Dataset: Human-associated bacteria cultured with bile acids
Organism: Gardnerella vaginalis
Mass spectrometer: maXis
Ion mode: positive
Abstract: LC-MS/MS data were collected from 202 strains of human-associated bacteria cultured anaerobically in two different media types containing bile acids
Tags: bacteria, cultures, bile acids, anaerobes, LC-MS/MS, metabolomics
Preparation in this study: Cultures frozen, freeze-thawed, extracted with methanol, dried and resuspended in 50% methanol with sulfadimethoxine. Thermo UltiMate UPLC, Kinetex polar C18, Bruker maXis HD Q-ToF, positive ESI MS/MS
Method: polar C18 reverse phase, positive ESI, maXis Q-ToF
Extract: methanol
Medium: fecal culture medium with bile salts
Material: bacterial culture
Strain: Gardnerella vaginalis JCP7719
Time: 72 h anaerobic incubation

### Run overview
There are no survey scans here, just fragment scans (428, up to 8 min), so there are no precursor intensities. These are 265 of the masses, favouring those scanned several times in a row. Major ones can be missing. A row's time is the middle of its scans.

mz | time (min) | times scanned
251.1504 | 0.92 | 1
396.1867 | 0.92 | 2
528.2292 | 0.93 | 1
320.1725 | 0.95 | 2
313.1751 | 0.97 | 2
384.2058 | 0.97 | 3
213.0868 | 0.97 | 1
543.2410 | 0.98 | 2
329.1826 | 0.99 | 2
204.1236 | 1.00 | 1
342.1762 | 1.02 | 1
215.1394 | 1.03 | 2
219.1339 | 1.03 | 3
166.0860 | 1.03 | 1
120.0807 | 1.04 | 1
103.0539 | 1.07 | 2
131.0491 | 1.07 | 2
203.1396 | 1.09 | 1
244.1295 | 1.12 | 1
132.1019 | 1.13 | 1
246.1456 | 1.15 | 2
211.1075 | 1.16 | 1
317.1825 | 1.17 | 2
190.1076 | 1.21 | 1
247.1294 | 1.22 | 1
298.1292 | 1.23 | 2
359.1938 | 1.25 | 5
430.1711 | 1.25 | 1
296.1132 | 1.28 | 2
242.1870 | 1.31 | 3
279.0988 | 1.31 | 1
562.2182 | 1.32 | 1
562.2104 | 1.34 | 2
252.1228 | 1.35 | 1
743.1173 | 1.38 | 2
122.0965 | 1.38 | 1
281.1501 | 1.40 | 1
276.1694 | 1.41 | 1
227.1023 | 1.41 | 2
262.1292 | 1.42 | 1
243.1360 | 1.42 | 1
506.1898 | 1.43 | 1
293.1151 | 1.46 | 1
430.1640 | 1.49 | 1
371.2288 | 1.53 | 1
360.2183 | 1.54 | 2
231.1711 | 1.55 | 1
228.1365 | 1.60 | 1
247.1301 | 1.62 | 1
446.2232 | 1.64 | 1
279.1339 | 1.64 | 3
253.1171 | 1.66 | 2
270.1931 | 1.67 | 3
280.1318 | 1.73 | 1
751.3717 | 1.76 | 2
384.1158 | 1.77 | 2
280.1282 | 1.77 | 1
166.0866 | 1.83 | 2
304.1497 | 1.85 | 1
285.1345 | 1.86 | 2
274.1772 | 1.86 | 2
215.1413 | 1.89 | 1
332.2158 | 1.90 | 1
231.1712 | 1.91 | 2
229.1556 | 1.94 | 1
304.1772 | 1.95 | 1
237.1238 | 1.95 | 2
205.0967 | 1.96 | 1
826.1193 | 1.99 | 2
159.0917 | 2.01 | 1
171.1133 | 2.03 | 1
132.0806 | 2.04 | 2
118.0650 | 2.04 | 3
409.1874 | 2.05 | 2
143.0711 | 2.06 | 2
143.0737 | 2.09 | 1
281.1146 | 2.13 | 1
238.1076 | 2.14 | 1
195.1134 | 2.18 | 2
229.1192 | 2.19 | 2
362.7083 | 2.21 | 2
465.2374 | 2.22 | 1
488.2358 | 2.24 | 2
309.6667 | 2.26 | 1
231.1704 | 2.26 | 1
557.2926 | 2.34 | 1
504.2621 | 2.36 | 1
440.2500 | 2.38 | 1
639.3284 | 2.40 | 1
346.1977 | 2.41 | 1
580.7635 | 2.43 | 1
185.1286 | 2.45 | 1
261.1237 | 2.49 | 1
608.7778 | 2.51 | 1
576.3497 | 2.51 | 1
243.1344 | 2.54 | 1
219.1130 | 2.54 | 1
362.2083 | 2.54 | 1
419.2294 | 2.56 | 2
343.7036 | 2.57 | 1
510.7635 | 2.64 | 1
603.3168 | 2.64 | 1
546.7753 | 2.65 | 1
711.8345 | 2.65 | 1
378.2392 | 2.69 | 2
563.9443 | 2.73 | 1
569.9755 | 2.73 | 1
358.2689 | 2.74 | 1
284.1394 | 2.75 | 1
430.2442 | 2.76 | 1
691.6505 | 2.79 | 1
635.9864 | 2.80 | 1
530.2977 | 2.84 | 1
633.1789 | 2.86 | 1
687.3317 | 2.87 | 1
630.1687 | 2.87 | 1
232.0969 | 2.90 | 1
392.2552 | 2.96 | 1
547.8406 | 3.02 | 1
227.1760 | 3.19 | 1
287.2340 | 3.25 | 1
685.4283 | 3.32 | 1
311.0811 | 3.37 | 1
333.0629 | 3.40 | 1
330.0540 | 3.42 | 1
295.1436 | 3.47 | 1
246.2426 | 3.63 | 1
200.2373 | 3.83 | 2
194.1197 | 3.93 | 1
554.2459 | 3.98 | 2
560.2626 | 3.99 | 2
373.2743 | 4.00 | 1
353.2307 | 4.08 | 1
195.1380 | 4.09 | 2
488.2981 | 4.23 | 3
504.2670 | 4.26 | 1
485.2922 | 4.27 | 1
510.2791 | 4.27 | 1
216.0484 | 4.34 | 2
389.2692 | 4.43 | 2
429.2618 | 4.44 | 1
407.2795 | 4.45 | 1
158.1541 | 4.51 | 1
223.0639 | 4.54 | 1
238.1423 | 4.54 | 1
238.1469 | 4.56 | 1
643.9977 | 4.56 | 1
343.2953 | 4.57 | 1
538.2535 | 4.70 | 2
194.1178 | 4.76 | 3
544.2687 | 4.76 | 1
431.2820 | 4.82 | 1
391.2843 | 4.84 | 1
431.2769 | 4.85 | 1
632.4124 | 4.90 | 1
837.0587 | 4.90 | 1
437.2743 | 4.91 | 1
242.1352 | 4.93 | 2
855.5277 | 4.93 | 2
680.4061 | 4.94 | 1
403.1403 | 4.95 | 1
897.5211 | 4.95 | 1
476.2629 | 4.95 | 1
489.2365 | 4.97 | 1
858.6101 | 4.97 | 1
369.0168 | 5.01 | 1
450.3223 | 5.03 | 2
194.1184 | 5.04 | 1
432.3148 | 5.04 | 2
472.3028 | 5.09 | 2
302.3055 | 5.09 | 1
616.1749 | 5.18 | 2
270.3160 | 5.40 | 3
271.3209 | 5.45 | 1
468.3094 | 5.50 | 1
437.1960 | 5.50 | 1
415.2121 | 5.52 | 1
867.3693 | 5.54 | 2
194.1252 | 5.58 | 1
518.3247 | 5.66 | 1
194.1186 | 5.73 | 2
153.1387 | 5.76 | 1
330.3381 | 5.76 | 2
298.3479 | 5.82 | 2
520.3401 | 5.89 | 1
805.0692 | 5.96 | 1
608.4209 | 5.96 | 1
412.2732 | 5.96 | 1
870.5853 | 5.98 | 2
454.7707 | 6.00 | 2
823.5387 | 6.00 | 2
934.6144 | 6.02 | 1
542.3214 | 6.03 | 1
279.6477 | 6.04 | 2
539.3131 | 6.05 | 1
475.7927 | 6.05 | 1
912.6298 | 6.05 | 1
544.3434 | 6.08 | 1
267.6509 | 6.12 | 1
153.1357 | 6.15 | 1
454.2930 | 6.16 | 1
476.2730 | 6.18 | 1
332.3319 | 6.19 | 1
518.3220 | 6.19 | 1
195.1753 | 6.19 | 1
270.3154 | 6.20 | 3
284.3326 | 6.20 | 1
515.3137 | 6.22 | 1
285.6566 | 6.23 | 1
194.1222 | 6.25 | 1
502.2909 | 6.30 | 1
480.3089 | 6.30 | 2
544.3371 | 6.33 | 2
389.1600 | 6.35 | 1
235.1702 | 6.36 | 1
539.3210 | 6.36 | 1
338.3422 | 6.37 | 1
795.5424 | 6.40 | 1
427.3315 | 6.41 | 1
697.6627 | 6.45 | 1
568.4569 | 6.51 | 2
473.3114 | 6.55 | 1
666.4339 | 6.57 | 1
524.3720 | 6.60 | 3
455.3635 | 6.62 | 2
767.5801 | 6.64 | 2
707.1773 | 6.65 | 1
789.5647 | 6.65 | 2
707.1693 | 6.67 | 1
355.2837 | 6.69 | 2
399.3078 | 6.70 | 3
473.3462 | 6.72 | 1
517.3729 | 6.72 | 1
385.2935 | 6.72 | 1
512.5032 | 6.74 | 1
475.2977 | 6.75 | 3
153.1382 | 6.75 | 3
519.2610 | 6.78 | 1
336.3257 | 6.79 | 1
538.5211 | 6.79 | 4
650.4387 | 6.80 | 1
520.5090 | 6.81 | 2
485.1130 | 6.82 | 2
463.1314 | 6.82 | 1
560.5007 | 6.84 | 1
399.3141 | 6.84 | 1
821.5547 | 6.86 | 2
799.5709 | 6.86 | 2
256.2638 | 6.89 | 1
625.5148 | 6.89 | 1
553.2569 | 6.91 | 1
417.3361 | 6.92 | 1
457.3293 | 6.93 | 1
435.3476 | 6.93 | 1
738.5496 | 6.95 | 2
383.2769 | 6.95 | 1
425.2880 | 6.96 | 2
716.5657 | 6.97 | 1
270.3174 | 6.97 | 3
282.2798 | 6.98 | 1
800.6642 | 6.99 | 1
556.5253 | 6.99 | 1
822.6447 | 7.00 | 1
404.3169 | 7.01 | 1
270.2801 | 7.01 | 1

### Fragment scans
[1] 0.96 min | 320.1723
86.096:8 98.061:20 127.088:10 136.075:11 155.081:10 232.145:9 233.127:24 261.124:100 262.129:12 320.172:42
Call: Tentatively N=C(N)NCCCC1NC(=O)C(Cc2ccc(O)cc2)NC1=O or a related isomer (C15H21N5O3, [M+H]+). (p = 0.66).
Annotated peaks: m/z 86.096 C5H12N+; m/z 136.075 C8H10NO+; m/z 155.081 C7H11N2O2+; m/z 261.124 C14H17N2O3+ loss of CH5N3; m/z 320.172 C15H22N5O3+ (precursor)

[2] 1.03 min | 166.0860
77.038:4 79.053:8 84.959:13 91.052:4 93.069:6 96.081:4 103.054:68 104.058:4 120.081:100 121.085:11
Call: [M+H]+, C9H11NO2, NC(Cc1ccccc1)C(=O)O, Phenylalanine [level 2]. Class: Organic acids and derivatives > Carboxylic acids and derivatives.
Annotated peaks: m/z 79.053 C6H7+ from *c1ccccc1; m/z 93.069 C7H9+ from *Cc1ccccc1; m/z 103.054 C8H7+ loss of CH5NO2; m/z 120.081 C8H10N+ phenylalanine immonium

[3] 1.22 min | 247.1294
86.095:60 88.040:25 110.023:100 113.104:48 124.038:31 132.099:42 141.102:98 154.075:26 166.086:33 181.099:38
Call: Tentatively aspartylleucine, CC(C)CC(NC(=O)C(N)CC(=O)O)C(=O)O or a related isomer (C10H18N2O5, [M+H]+).

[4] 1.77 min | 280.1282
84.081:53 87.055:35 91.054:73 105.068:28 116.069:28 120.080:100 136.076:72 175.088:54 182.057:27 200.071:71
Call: Tentatively asparaginyl-phenylalanine, NC(=O)CC(N)C(=O)NC(Cc1ccccc1)C(=O)O or a related isomer (C13H17N3O4, [M+H]+). A better scan would help confirm this. (p = 0.68).
Annotated peaks: m/z 84.081 C5H10N+; m/z 87.055 C3H7N2O+; m/z 91.054 C7H7+; m/z 120.080 C8H10N+; m/z 136.076 C8H10NO+; m/z 182.057 C9H10O4+•; m/z 200.071 C12H10NO2+
Structure candidates for C13H17N3O4 [M+H]+, most likely first: 0.25 asparaginyl-phenylalanine, NC(=O)CC(N)C(=O)NC(Cc1ccccc1)C(=O)O; 0.08 NC(=O)C(Cc1ccccc1)NC(=O)C(N)CC(=O)O; 0.03 Phe-Asn, NC(=O)CC(NC(=O)C(N)Cc1ccccc1)C(=O)O; 0.64 not listed

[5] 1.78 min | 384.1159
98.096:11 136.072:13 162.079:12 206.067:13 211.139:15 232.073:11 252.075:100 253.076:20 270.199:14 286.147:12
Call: [M+H]+ of C14H17N5O8, probably S-N6-succinyladenosine, O=C(O)CC(Nc1ncnc2c1ncn2C1OC(CO)C(O)C1O)C(=O)O. A better scan would help confirm this. (p = 0.88).
Annotated peaks: m/z 98.096 C6H12N+; m/z 136.072 C3H10N3O3+; m/z 162.079 C9H10N2O+•; m/z 206.067 C8H8N5O2+; m/z 252.075 C11H12N2O5+•
Structure candidates for C14H17N5O8 [M+H]+, most likely first: 0.88 S-N6-succinyladenosine, O=C(O)CC(Nc1ncnc2c1ncn2C1OC(CO)C(O)C1O)C(=O)O; 0.12 not listed

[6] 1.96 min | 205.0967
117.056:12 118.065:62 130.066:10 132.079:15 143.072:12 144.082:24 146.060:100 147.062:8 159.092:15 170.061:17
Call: Neutral formula C11H12N2O2 ([M+H]+); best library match Tryptophan, SMILES C(N)(Cc1c[nH]c2ccccc12)C(=O)O. Class: Indoles and derivatives.
Annotated peaks: m/z 118.065 C8H8N+ from *c1c[nH]c2ccccc12; m/z 130.066 C9H8N+ indolylmethyl (quinolinium); m/z 143.072 C10H9N+•; m/z 146.060 C9H8NO+ loss of C2H5NO; m/z 159.092 C10H11N2+ tryptophan immonium

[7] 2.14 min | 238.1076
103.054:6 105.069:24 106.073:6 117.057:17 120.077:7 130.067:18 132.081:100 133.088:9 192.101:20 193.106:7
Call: Tentatively 2-[(2-methoxyacetyl)amino]-3-phenylpropanoic acid, COCC(=O)NC(Cc1ccccc1)C(=O)O or a related isomer (C12H15NO4, [M+H]+). (p = 0.51). Class: Carboxylic acids and derivatives.
Annotated peaks: m/z 103.054 C8H7+; m/z 105.069 C8H9+; m/z 117.057 C8H7N+•; m/z 132.081 C9H10N+; m/z 192.101 C11H14NO2+ loss of CH2O2
Structure candidates for C12H15NO4 [M+H]+, most likely first: 0.34 2-[(2-methoxyacetyl)amino]-3-phenylpropanoic acid, COCC(=O)NC(Cc1ccccc1)C(=O)O; 0.05 N-lactoyl-phenylalanine, CC(O)C(=O)NC(Cc1ccccc1)C(=O)O; 0.61 not listed

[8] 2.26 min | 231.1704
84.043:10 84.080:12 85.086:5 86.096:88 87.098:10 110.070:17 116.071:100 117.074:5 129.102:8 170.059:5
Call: Tentatively H-Ile-Val-OH, CCC(C)C(N)C(=O)NC(C(=O)O)C(C)C or a related isomer (C11H22N2O3, [M+H]+). (p = 0.55). Class: Carboxylic acids and derivatives. A better scan would help confirm this.
Annotated peaks: m/z 84.043 C4H6NO+; m/z 84.080 C5H10N+; m/z 86.096 C5H12N+; m/z 116.071 C5H10NO2+; m/z 129.102 C6H13N2O+
Structure candidates for C11H22N2O3 [M+H]+, most likely first: 0.10 H-Ile-Val-OH, CCC(C)C(N)C(=O)NC(C(=O)O)C(C)C; 0.08 Leucylvaline, CC(C)CC(N)C(=O)NC(C(=O)O)C(C)C; 0.82 not listed

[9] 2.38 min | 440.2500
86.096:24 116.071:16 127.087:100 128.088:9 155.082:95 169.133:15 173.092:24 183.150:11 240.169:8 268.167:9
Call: Tentatively CC(C)CC(NC(=O)C1CCCN1C(=O)CN)C(=O)NCC(=O)N1CCCC1C(=O)O or a related isomer (C20H33N5O6, [M+H]+). (p = 0.51). Class: Polypeptides.
Annotated peaks: m/z 86.096 C5H12N+; m/z 116.071 C5H10NO2+; m/z 127.087 C6H11N2O+; m/z 155.082 C7H11N2O2+; m/z 169.133 C9H17N2O+; m/z 173.092 C7H13N2O3+; m/z 183.150 C10H19N2O+; m/z 240.169 C12H22N3O2+; m/z 268.167 C18H22NO+
Structure candidates for C20H33N5O6 [M+H]+, most likely first: 0.39 CC(C)CC(NC(=O)C1CCCN1C(=O)CN)C(=O)NCC(=O)N1CCCC1C(=O)O; 0.15 CCC(C)C(NC(=O)C1CCCN1C(=O)CN)C(=O)NCC(=O)N1CCCC1C(=O)O; 0.46 not listed

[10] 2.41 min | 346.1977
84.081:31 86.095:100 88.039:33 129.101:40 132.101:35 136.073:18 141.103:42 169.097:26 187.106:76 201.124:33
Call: Tentatively Leu-Asp-Val, CC(C)CC(N)C(=O)NC(CC(=O)O)C(=O)NC(C(=O)O)C(C)C or a related isomer (C15H27N3O6, [M+H]+). (p = 0.51).
Annotated peaks: m/z 84.081 C5H10N+; m/z 86.095 C5H12N+; m/z 88.039 C3H6NO2+; m/z 129.101 C6H13N2O+; m/z 132.101 C6H14NO2+; m/z 169.097 C8H13N2O2+; m/z 201.124 C12H15N3+•

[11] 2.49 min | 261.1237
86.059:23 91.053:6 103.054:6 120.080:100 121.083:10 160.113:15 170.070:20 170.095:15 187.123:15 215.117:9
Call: [M+H]+ of C14H16N2O3. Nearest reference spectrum cyclo(-L-Phe-D-6-Hyp), O=C1C(Cc2ccccc2)NC(=O)C2(O)CCCN12; the fit is partial, so an isomer is as likely. Ambiguous: cyclo(Phe-4-Hyp) (O=C1NC(Cc2ccccc2)C(=O)N2CC(O)CC12) fits too. Compound class: Organic acids and derivatives / Carboxylic acids and derivatives.
Annotated peaks: m/z 86.059 C4H8NO+; m/z 91.053 C7H7+; m/z 103.054 C8H7+; m/z 120.080 C8H10N+; m/z 170.095 C12H12N+ loss of C2H5NO3; m/z 187.123 C12H15N2+ loss of C2H2O3; m/z 215.117 C13H15N2O+ loss of CH2O2

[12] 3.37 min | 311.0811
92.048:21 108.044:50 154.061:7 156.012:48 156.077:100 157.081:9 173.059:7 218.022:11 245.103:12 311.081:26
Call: [M+H]+ of C12H14N4O4S, probably Sulfadimethoxine, COc1cc(NS(=O)(=O)c2ccc(N)cc2)nc(OC)n1. (p = 0.79). Class: Benzene and substituted derivatives.
Annotated peaks: m/z 92.048 C6H6N+ from *c1ccc(N)cc1; m/z 108.044 C6H6NO+; m/z 154.061 C6H8N3O2+ from *Nc1cc(OC)nc(OC)n1; m/z 156.012 C6H6NO2S+ from *S(=O)(=O)c1ccc(N)cc1; m/z 156.077 C6H10N3O2+ from *Nc1cc(OC)nc(OC)n1; m/z 218.022 C6H8N3O4S+ from *S(=O)(=O)Nc1cc(OC)nc(OC)n1; m/z 245.103 C12H13N4O2+ loss of H2O2S; m/z 311.081 C12H15N4O4S+ (precursor)
Structure candidates for C12H14N4O4S [M+H]+, most likely first: 0.79 Sulfadimethoxine, COc1cc(NS(=O)(=O)c2ccc(N)cc2)nc(OC)n1; 0.09 sulphamoprine, COc1cc(OC)nc(NS(=O)(=O)c2ccc(N)cc2)n1; 0.05 Sulfadoxine, COc1ncnc(NS(=O)(=O)c2ccc(N)cc2)c1OC; 0.07 not listed

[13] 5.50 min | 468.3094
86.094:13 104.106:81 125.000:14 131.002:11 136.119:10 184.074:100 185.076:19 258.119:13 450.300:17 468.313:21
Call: [M+H]+ of LPC 14:0, C22H46NO7P (rule-based lipid annotation).
Annotated peaks: m/z 104.106 C5H14NO+; m/z 125.000 C2H6O4P+; m/z 184.074 C5H15NO4P+

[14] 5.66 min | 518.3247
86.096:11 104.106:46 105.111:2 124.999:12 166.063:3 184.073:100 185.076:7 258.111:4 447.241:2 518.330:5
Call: LPC 18:3, C26H48NO7P, [M+H]+; lysophosphatidylcholine by its class-specific fragments.
Annotated peaks: m/z 86.096 C5H12N+; m/z 104.106 C5H14NO+; m/z 124.999 C2H6O4P+; m/z 184.073 C5H15NO4P+

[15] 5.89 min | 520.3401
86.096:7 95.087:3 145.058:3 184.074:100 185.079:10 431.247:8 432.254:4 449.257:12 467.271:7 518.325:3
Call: Tentatively the lipid LPC 18:2 (C26H50NO7P, [M+H]+). (p = 0.56).
Annotated peaks: m/z 86.096 C5H12N+; m/z 184.074 C5H15NO4P+

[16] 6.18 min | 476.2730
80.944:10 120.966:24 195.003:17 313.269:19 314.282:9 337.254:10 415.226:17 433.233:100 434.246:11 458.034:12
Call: Tentatively the lipid LPE 16:0 (C21H44NO7P, [M+Na]+). (p = 0.51).
Annotated peaks: m/z 195.003 C3H9NaO6P+; m/z 433.233 C19H39NaO7P+ loss of C2H5N

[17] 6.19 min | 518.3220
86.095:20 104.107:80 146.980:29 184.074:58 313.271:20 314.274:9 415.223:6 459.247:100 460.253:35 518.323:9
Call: C24H50NO7P, [M+Na]+: LPC 16:0 or an isomer (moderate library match). Belongs to lysophosphatidylcholine.
Annotated peaks: m/z 86.095 C5H12N+; m/z 104.107 C5H14NO+; m/z 459.247 C21H41NaO7P+ loss of C3H9N; m/z 518.323 C24H50NNaO7P+ (precursor)

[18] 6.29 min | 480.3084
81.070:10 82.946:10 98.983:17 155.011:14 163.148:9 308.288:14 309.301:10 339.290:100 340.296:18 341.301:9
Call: lysophosphatidylethanolamine; LPE 18:1; C23H46NO7P; [M+H]+.
Annotated peaks: m/z 81.070 C6H9+; m/z 155.011 C3H8O5P+; m/z 163.148 C12H19+; m/z 339.290 C21H39O3+

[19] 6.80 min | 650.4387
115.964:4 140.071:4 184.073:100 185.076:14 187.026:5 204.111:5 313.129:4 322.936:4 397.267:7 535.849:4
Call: Likely the lipid PC 25:1;O (C33H64NO9P, [M+H]+). (p = 0.74).
Annotated peaks: m/z 184.073 C5H15NO4P+

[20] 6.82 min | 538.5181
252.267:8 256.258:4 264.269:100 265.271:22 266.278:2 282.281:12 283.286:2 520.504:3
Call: Cer 18:1;O2/16:0, C34H67NO3, [M+H]+ (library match). (ceramide).
Annotated peaks: m/z 252.267 C17H34N+; m/z 264.269 C18H34N+

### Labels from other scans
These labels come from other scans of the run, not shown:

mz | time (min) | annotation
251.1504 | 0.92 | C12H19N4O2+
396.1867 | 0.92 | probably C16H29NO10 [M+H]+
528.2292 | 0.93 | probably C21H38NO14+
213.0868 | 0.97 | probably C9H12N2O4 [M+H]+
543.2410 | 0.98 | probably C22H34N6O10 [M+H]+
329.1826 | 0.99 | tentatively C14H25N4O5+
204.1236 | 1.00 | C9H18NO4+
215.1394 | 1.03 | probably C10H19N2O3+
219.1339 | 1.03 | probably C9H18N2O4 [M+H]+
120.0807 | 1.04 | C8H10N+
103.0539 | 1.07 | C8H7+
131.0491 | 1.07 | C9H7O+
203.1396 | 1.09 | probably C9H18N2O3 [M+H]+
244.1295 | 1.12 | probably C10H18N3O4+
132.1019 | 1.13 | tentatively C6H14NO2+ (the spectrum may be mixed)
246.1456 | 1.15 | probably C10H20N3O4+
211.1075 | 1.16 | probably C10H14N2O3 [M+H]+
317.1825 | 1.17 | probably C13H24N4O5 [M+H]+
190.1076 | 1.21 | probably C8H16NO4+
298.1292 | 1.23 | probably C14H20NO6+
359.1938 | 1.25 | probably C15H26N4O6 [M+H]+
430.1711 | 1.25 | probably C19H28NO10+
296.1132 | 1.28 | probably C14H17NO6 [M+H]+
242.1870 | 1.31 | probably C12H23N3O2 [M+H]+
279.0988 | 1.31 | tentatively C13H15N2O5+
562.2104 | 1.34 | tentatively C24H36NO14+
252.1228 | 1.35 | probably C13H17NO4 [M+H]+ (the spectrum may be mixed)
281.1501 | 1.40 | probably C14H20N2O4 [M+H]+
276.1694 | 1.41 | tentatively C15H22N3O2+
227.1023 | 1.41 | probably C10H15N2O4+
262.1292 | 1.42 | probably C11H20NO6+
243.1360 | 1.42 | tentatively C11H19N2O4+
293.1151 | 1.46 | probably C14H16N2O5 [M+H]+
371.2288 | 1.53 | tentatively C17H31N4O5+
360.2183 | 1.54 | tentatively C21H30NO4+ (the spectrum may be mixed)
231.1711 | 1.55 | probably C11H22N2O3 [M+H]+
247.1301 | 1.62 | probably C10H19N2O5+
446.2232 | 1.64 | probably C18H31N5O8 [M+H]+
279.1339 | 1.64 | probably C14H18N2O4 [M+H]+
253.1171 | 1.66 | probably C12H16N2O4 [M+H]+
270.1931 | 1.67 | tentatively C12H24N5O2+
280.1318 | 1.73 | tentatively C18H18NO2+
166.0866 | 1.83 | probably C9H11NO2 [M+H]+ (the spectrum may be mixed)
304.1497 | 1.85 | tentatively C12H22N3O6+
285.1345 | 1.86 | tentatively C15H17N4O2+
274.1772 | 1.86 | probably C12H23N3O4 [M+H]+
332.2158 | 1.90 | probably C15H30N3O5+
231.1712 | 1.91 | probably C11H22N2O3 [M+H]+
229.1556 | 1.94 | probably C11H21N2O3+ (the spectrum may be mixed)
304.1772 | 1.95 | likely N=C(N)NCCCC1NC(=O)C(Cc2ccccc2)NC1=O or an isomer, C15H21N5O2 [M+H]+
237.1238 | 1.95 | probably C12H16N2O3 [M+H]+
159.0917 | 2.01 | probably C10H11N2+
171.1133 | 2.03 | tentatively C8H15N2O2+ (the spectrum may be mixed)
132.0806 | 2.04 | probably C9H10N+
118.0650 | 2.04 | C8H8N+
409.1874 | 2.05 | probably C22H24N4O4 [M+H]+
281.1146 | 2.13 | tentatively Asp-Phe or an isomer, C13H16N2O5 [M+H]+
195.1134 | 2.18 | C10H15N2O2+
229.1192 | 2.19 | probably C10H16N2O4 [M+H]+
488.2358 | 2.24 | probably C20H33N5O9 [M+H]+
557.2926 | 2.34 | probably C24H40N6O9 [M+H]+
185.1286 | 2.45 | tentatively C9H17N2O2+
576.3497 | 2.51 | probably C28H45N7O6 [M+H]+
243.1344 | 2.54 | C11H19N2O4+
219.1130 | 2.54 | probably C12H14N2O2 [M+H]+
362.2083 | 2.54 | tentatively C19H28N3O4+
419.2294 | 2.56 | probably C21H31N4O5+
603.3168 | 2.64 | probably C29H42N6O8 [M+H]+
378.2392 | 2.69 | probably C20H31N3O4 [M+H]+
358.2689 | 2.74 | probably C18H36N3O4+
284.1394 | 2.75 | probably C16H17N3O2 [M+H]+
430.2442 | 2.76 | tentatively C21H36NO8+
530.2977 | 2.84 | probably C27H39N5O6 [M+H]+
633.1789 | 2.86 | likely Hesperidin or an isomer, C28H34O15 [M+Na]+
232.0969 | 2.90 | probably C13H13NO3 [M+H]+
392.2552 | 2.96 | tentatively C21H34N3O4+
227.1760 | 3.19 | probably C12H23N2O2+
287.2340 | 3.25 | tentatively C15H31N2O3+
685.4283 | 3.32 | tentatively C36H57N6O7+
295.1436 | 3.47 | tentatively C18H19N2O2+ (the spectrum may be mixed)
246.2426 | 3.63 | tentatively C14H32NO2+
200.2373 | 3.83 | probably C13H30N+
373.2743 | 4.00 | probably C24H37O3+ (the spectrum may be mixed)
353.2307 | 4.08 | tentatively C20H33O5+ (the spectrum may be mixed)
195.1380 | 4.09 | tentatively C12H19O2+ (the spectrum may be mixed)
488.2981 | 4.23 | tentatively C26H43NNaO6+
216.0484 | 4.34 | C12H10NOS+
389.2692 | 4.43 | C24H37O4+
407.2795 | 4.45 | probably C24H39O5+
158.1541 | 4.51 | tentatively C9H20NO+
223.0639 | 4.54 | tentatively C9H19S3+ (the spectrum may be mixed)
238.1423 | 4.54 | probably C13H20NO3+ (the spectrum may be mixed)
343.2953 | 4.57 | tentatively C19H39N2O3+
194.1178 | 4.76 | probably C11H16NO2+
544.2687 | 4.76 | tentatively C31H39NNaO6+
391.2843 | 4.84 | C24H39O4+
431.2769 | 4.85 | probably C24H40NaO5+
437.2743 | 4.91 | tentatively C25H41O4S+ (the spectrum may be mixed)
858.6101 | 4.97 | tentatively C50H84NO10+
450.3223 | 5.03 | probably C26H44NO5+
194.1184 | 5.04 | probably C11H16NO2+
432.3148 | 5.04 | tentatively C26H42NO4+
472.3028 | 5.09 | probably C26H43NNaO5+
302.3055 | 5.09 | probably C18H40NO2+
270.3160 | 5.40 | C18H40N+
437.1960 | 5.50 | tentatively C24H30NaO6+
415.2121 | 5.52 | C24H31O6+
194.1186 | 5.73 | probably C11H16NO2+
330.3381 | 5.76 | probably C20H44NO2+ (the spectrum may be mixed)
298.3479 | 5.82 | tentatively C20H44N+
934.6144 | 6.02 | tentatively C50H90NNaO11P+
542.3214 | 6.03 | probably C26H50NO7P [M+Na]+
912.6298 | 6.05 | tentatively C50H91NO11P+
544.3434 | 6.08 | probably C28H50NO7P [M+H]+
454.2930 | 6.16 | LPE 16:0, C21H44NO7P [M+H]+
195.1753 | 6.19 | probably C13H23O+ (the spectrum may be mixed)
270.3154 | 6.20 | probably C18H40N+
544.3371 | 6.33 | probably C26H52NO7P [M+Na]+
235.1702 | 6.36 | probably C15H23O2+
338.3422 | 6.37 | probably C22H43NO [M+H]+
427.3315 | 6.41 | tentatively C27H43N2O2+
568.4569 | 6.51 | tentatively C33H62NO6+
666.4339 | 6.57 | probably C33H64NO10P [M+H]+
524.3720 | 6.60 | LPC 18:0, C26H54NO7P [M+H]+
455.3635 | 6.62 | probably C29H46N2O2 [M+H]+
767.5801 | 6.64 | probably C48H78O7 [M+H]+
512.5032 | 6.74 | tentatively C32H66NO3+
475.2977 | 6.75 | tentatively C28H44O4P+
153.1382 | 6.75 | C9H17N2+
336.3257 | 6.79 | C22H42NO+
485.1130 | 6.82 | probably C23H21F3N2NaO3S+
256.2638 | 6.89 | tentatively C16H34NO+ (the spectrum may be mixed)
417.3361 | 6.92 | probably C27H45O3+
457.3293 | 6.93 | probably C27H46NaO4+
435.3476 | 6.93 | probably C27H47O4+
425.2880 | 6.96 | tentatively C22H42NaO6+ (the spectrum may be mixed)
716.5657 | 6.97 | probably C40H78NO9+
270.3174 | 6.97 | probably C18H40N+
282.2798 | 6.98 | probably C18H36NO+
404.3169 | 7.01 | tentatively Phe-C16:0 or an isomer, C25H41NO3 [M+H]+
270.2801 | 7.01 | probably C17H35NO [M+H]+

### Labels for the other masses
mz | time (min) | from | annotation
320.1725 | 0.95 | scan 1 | tentatively N=C(N)NCCCC1NC(=O)C(Cc2ccc(O)cc2)NC1=O or an isomer, C15H21N5O3 [M+H]+
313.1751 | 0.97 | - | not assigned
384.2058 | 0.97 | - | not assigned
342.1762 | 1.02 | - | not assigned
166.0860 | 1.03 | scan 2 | putatively Phenylalanine, C9H11NO2 [M+H]+
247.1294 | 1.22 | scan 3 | tentatively aspartylleucine or an isomer, C10H18N2O5 [M+H]+
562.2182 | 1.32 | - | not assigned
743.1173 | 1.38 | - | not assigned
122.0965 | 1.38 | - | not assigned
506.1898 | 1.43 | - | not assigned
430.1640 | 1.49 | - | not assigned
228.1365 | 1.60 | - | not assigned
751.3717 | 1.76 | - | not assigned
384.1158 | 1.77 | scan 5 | likely S-N6-succinyladenosine, C14H17N5O8 [M+H]+
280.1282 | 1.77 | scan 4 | tentatively asparaginyl-phenylalanine or an isomer, C13H17N3O4 [M+H]+
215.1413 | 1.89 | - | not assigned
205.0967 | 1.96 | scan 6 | putatively Tryptophan, C11H12N2O2 [M+H]+
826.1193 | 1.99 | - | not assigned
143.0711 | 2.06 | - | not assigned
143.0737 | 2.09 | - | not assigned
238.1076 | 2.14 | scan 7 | tentatively 2-[(2-methoxyacetyl)amino]-3-phenylpropanoic acid or an isomer, C12H15NO4 [M+H]+
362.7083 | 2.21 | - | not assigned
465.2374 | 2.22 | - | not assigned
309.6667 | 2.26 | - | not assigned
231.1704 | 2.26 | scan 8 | tentatively H-Ile-Val-OH or an isomer, C11H22N2O3 [M+H]+
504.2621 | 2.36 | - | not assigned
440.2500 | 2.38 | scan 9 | tentatively CC(C)CC(NC(=O)C1CCCN1C(=O)CN)C(=O)NCC(=O)N1CCCC1C(=O)O or an isomer, C20H33N5O6 [M+H]+
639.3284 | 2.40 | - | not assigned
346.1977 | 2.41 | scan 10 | tentatively Leu-Asp-Val or an isomer, C15H27N3O6 [M+H]+
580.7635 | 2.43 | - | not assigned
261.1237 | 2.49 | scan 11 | tentatively cyclo(-L-Phe-D-6-Hyp) or an isomer, C14H16N2O3 [M+H]+
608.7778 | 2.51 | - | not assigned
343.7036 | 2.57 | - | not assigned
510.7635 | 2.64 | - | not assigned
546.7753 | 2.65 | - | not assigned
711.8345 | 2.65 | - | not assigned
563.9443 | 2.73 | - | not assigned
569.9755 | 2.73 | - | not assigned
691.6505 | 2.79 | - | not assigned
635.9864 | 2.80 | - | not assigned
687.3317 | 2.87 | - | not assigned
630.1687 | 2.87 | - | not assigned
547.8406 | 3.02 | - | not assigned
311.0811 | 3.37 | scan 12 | likely Sulfadimethoxine, C12H14N4O4S [M+H]+, often an added standard
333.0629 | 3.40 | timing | probably [M+Na]+ of the molecule that gives 311.0811 (likely Sulfadimethoxine), often an added standard
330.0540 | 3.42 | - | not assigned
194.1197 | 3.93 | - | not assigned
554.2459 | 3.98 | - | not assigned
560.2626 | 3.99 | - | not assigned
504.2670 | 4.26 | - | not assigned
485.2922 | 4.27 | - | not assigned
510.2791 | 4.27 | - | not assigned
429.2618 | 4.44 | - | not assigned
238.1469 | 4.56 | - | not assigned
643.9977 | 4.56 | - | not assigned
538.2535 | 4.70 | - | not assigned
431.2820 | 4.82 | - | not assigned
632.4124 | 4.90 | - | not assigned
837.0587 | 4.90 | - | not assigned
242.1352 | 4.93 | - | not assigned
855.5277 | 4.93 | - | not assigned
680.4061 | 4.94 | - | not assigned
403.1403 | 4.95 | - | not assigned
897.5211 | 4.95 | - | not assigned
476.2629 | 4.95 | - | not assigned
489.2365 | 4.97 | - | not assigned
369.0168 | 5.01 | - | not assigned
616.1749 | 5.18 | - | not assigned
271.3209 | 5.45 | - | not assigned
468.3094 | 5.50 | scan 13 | LPC 14:0, C22H46NO7P [M+H]+
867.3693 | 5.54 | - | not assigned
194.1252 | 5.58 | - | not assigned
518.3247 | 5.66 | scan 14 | LPC 18:3, C26H48NO7P [M+H]+
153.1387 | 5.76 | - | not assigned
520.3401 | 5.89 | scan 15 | tentatively LPC 18:2, C26H50NO7P [M+H]+
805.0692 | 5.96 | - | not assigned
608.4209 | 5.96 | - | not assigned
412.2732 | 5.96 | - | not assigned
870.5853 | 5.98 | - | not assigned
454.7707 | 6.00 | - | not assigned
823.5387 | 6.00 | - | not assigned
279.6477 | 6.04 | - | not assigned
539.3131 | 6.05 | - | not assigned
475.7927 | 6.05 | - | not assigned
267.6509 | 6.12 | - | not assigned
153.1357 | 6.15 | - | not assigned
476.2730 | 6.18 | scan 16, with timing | probably [M+Na]+ of the molecule that gives 454.2930 (LPE 16:0)
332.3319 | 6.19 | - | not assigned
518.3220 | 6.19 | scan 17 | tentatively LPC 16:0 or an isomer, C24H50NO7P [M+Na]+
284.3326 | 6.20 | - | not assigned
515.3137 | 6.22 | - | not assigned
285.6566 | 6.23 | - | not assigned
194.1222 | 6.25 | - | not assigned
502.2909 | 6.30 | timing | probably [M+Na]+ of the molecule that gives 480.3089 (LPE 18:1)
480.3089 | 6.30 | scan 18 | LPE 18:1, C23H46NO7P [M+H]+
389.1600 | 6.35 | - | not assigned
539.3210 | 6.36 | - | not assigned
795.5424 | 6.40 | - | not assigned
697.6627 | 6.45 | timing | probably [2M+Na]+ of the molecule that gives 338.3422 (C22H43NO)
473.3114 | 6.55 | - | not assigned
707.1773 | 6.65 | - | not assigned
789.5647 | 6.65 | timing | probably [M+Na]+ of the molecule that gives 767.5801 (C48H78O7)
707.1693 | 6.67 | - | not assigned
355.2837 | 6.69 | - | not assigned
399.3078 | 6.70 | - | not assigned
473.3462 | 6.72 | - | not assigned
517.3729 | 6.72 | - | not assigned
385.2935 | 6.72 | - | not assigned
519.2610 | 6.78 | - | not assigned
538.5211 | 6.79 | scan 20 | putatively Cer 18:1;O2/16:0, C34H67NO3 [M+H]+
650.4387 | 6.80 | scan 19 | likely PC 25:1;O, C33H64NO9P [M+H]+
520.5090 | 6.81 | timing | probably [M+H-H2O]+ of the molecule that gives 538.5211 (putatively Cer 18:1;O2/16:0)
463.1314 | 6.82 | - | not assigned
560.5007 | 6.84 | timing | probably [M+Na]+ of the molecule that gives 538.5211 (putatively Cer 18:1;O2/16:0)
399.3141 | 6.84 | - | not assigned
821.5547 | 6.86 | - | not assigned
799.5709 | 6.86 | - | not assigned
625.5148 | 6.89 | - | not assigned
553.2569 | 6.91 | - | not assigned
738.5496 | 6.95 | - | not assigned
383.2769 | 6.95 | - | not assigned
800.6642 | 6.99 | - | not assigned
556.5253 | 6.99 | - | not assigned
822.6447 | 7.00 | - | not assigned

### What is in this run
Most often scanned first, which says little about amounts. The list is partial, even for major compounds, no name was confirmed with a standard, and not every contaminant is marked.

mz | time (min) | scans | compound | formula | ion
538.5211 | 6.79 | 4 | putatively Cer 18:1;O2/16:0 | C34H67NO3 | [M+H]+
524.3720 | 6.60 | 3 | LPC 18:0 | C26H54NO7P | [M+H]+
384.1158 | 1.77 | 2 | likely S-N6-succinyladenosine | C14H17N5O8 | [M+H]+
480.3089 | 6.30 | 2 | LPE 18:1 | C23H46NO7P | [M+H]+
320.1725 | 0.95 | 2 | tentatively N=C(N)NCCCC1NC(=O)C(Cc2ccc(O)cc2)NC1=O or an isomer | C15H21N5O3 | [M+H]+
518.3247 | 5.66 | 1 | LPC 18:3 | C26H48NO7P | [M+H]+
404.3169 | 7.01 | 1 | tentatively Phe-C16:0 or an isomer | C25H41NO3 | [M+H]+
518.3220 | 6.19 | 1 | tentatively LPC 16:0 or an isomer | C24H50NO7P | [M+Na]+
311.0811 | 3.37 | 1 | likely Sulfadimethoxine, often an added standard | C12H14N4O4S | [M+H]+
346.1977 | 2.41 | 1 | tentatively Leu-Asp-Val or an isomer | C15H27N3O6 | [M+H]+
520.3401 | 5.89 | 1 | tentatively LPC 18:2 | C26H50NO7P | [M+H]+
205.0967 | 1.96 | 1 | putatively Tryptophan | C11H12N2O2 | [M+H]+
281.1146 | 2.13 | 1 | tentatively Asp-Phe or an isomer | C13H16N2O5 | [M+H]+
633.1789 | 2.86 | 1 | likely Hesperidin or an isomer | C28H34O15 | [M+Na]+
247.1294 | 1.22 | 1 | tentatively aspartylleucine or an isomer | C10H18N2O5 | [M+H]+
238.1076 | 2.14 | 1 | tentatively 2-[(2-methoxyacetyl)amino]-3-phenylpropanoic acid or an isomer | C12H15NO4 | [M+H]+
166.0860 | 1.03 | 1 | putatively Phenylalanine | C9H11NO2 | [M+H]+
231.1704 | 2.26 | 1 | tentatively H-Ile-Val-OH or an isomer | C11H22N2O3 | [M+H]+
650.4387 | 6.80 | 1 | likely PC 25:1;O | C33H64NO9P | [M+H]+
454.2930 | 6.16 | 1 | LPE 16:0 | C21H44NO7P | [M+H]+
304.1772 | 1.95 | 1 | likely N=C(N)NCCCC1NC(=O)C(Cc2ccccc2)NC1=O or an isomer | C15H21N5O2 | [M+H]+
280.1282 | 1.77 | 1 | tentatively asparaginyl-phenylalanine or an isomer | C13H17N3O4 | [M+H]+
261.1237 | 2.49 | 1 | tentatively cyclo(-L-Phe-D-6-Hyp) or an isomer | C14H16N2O3 | [M+H]+
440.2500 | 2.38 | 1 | tentatively CC(C)CC(NC(=O)C1CCCN1C(=O)CN)C(=O)NCC(=O)N1CCCC1C(=O)O or an isomer | C20H33N5O6 | [M+H]+
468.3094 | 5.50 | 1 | LPC 14:0 | C22H46NO7P | [M+H]+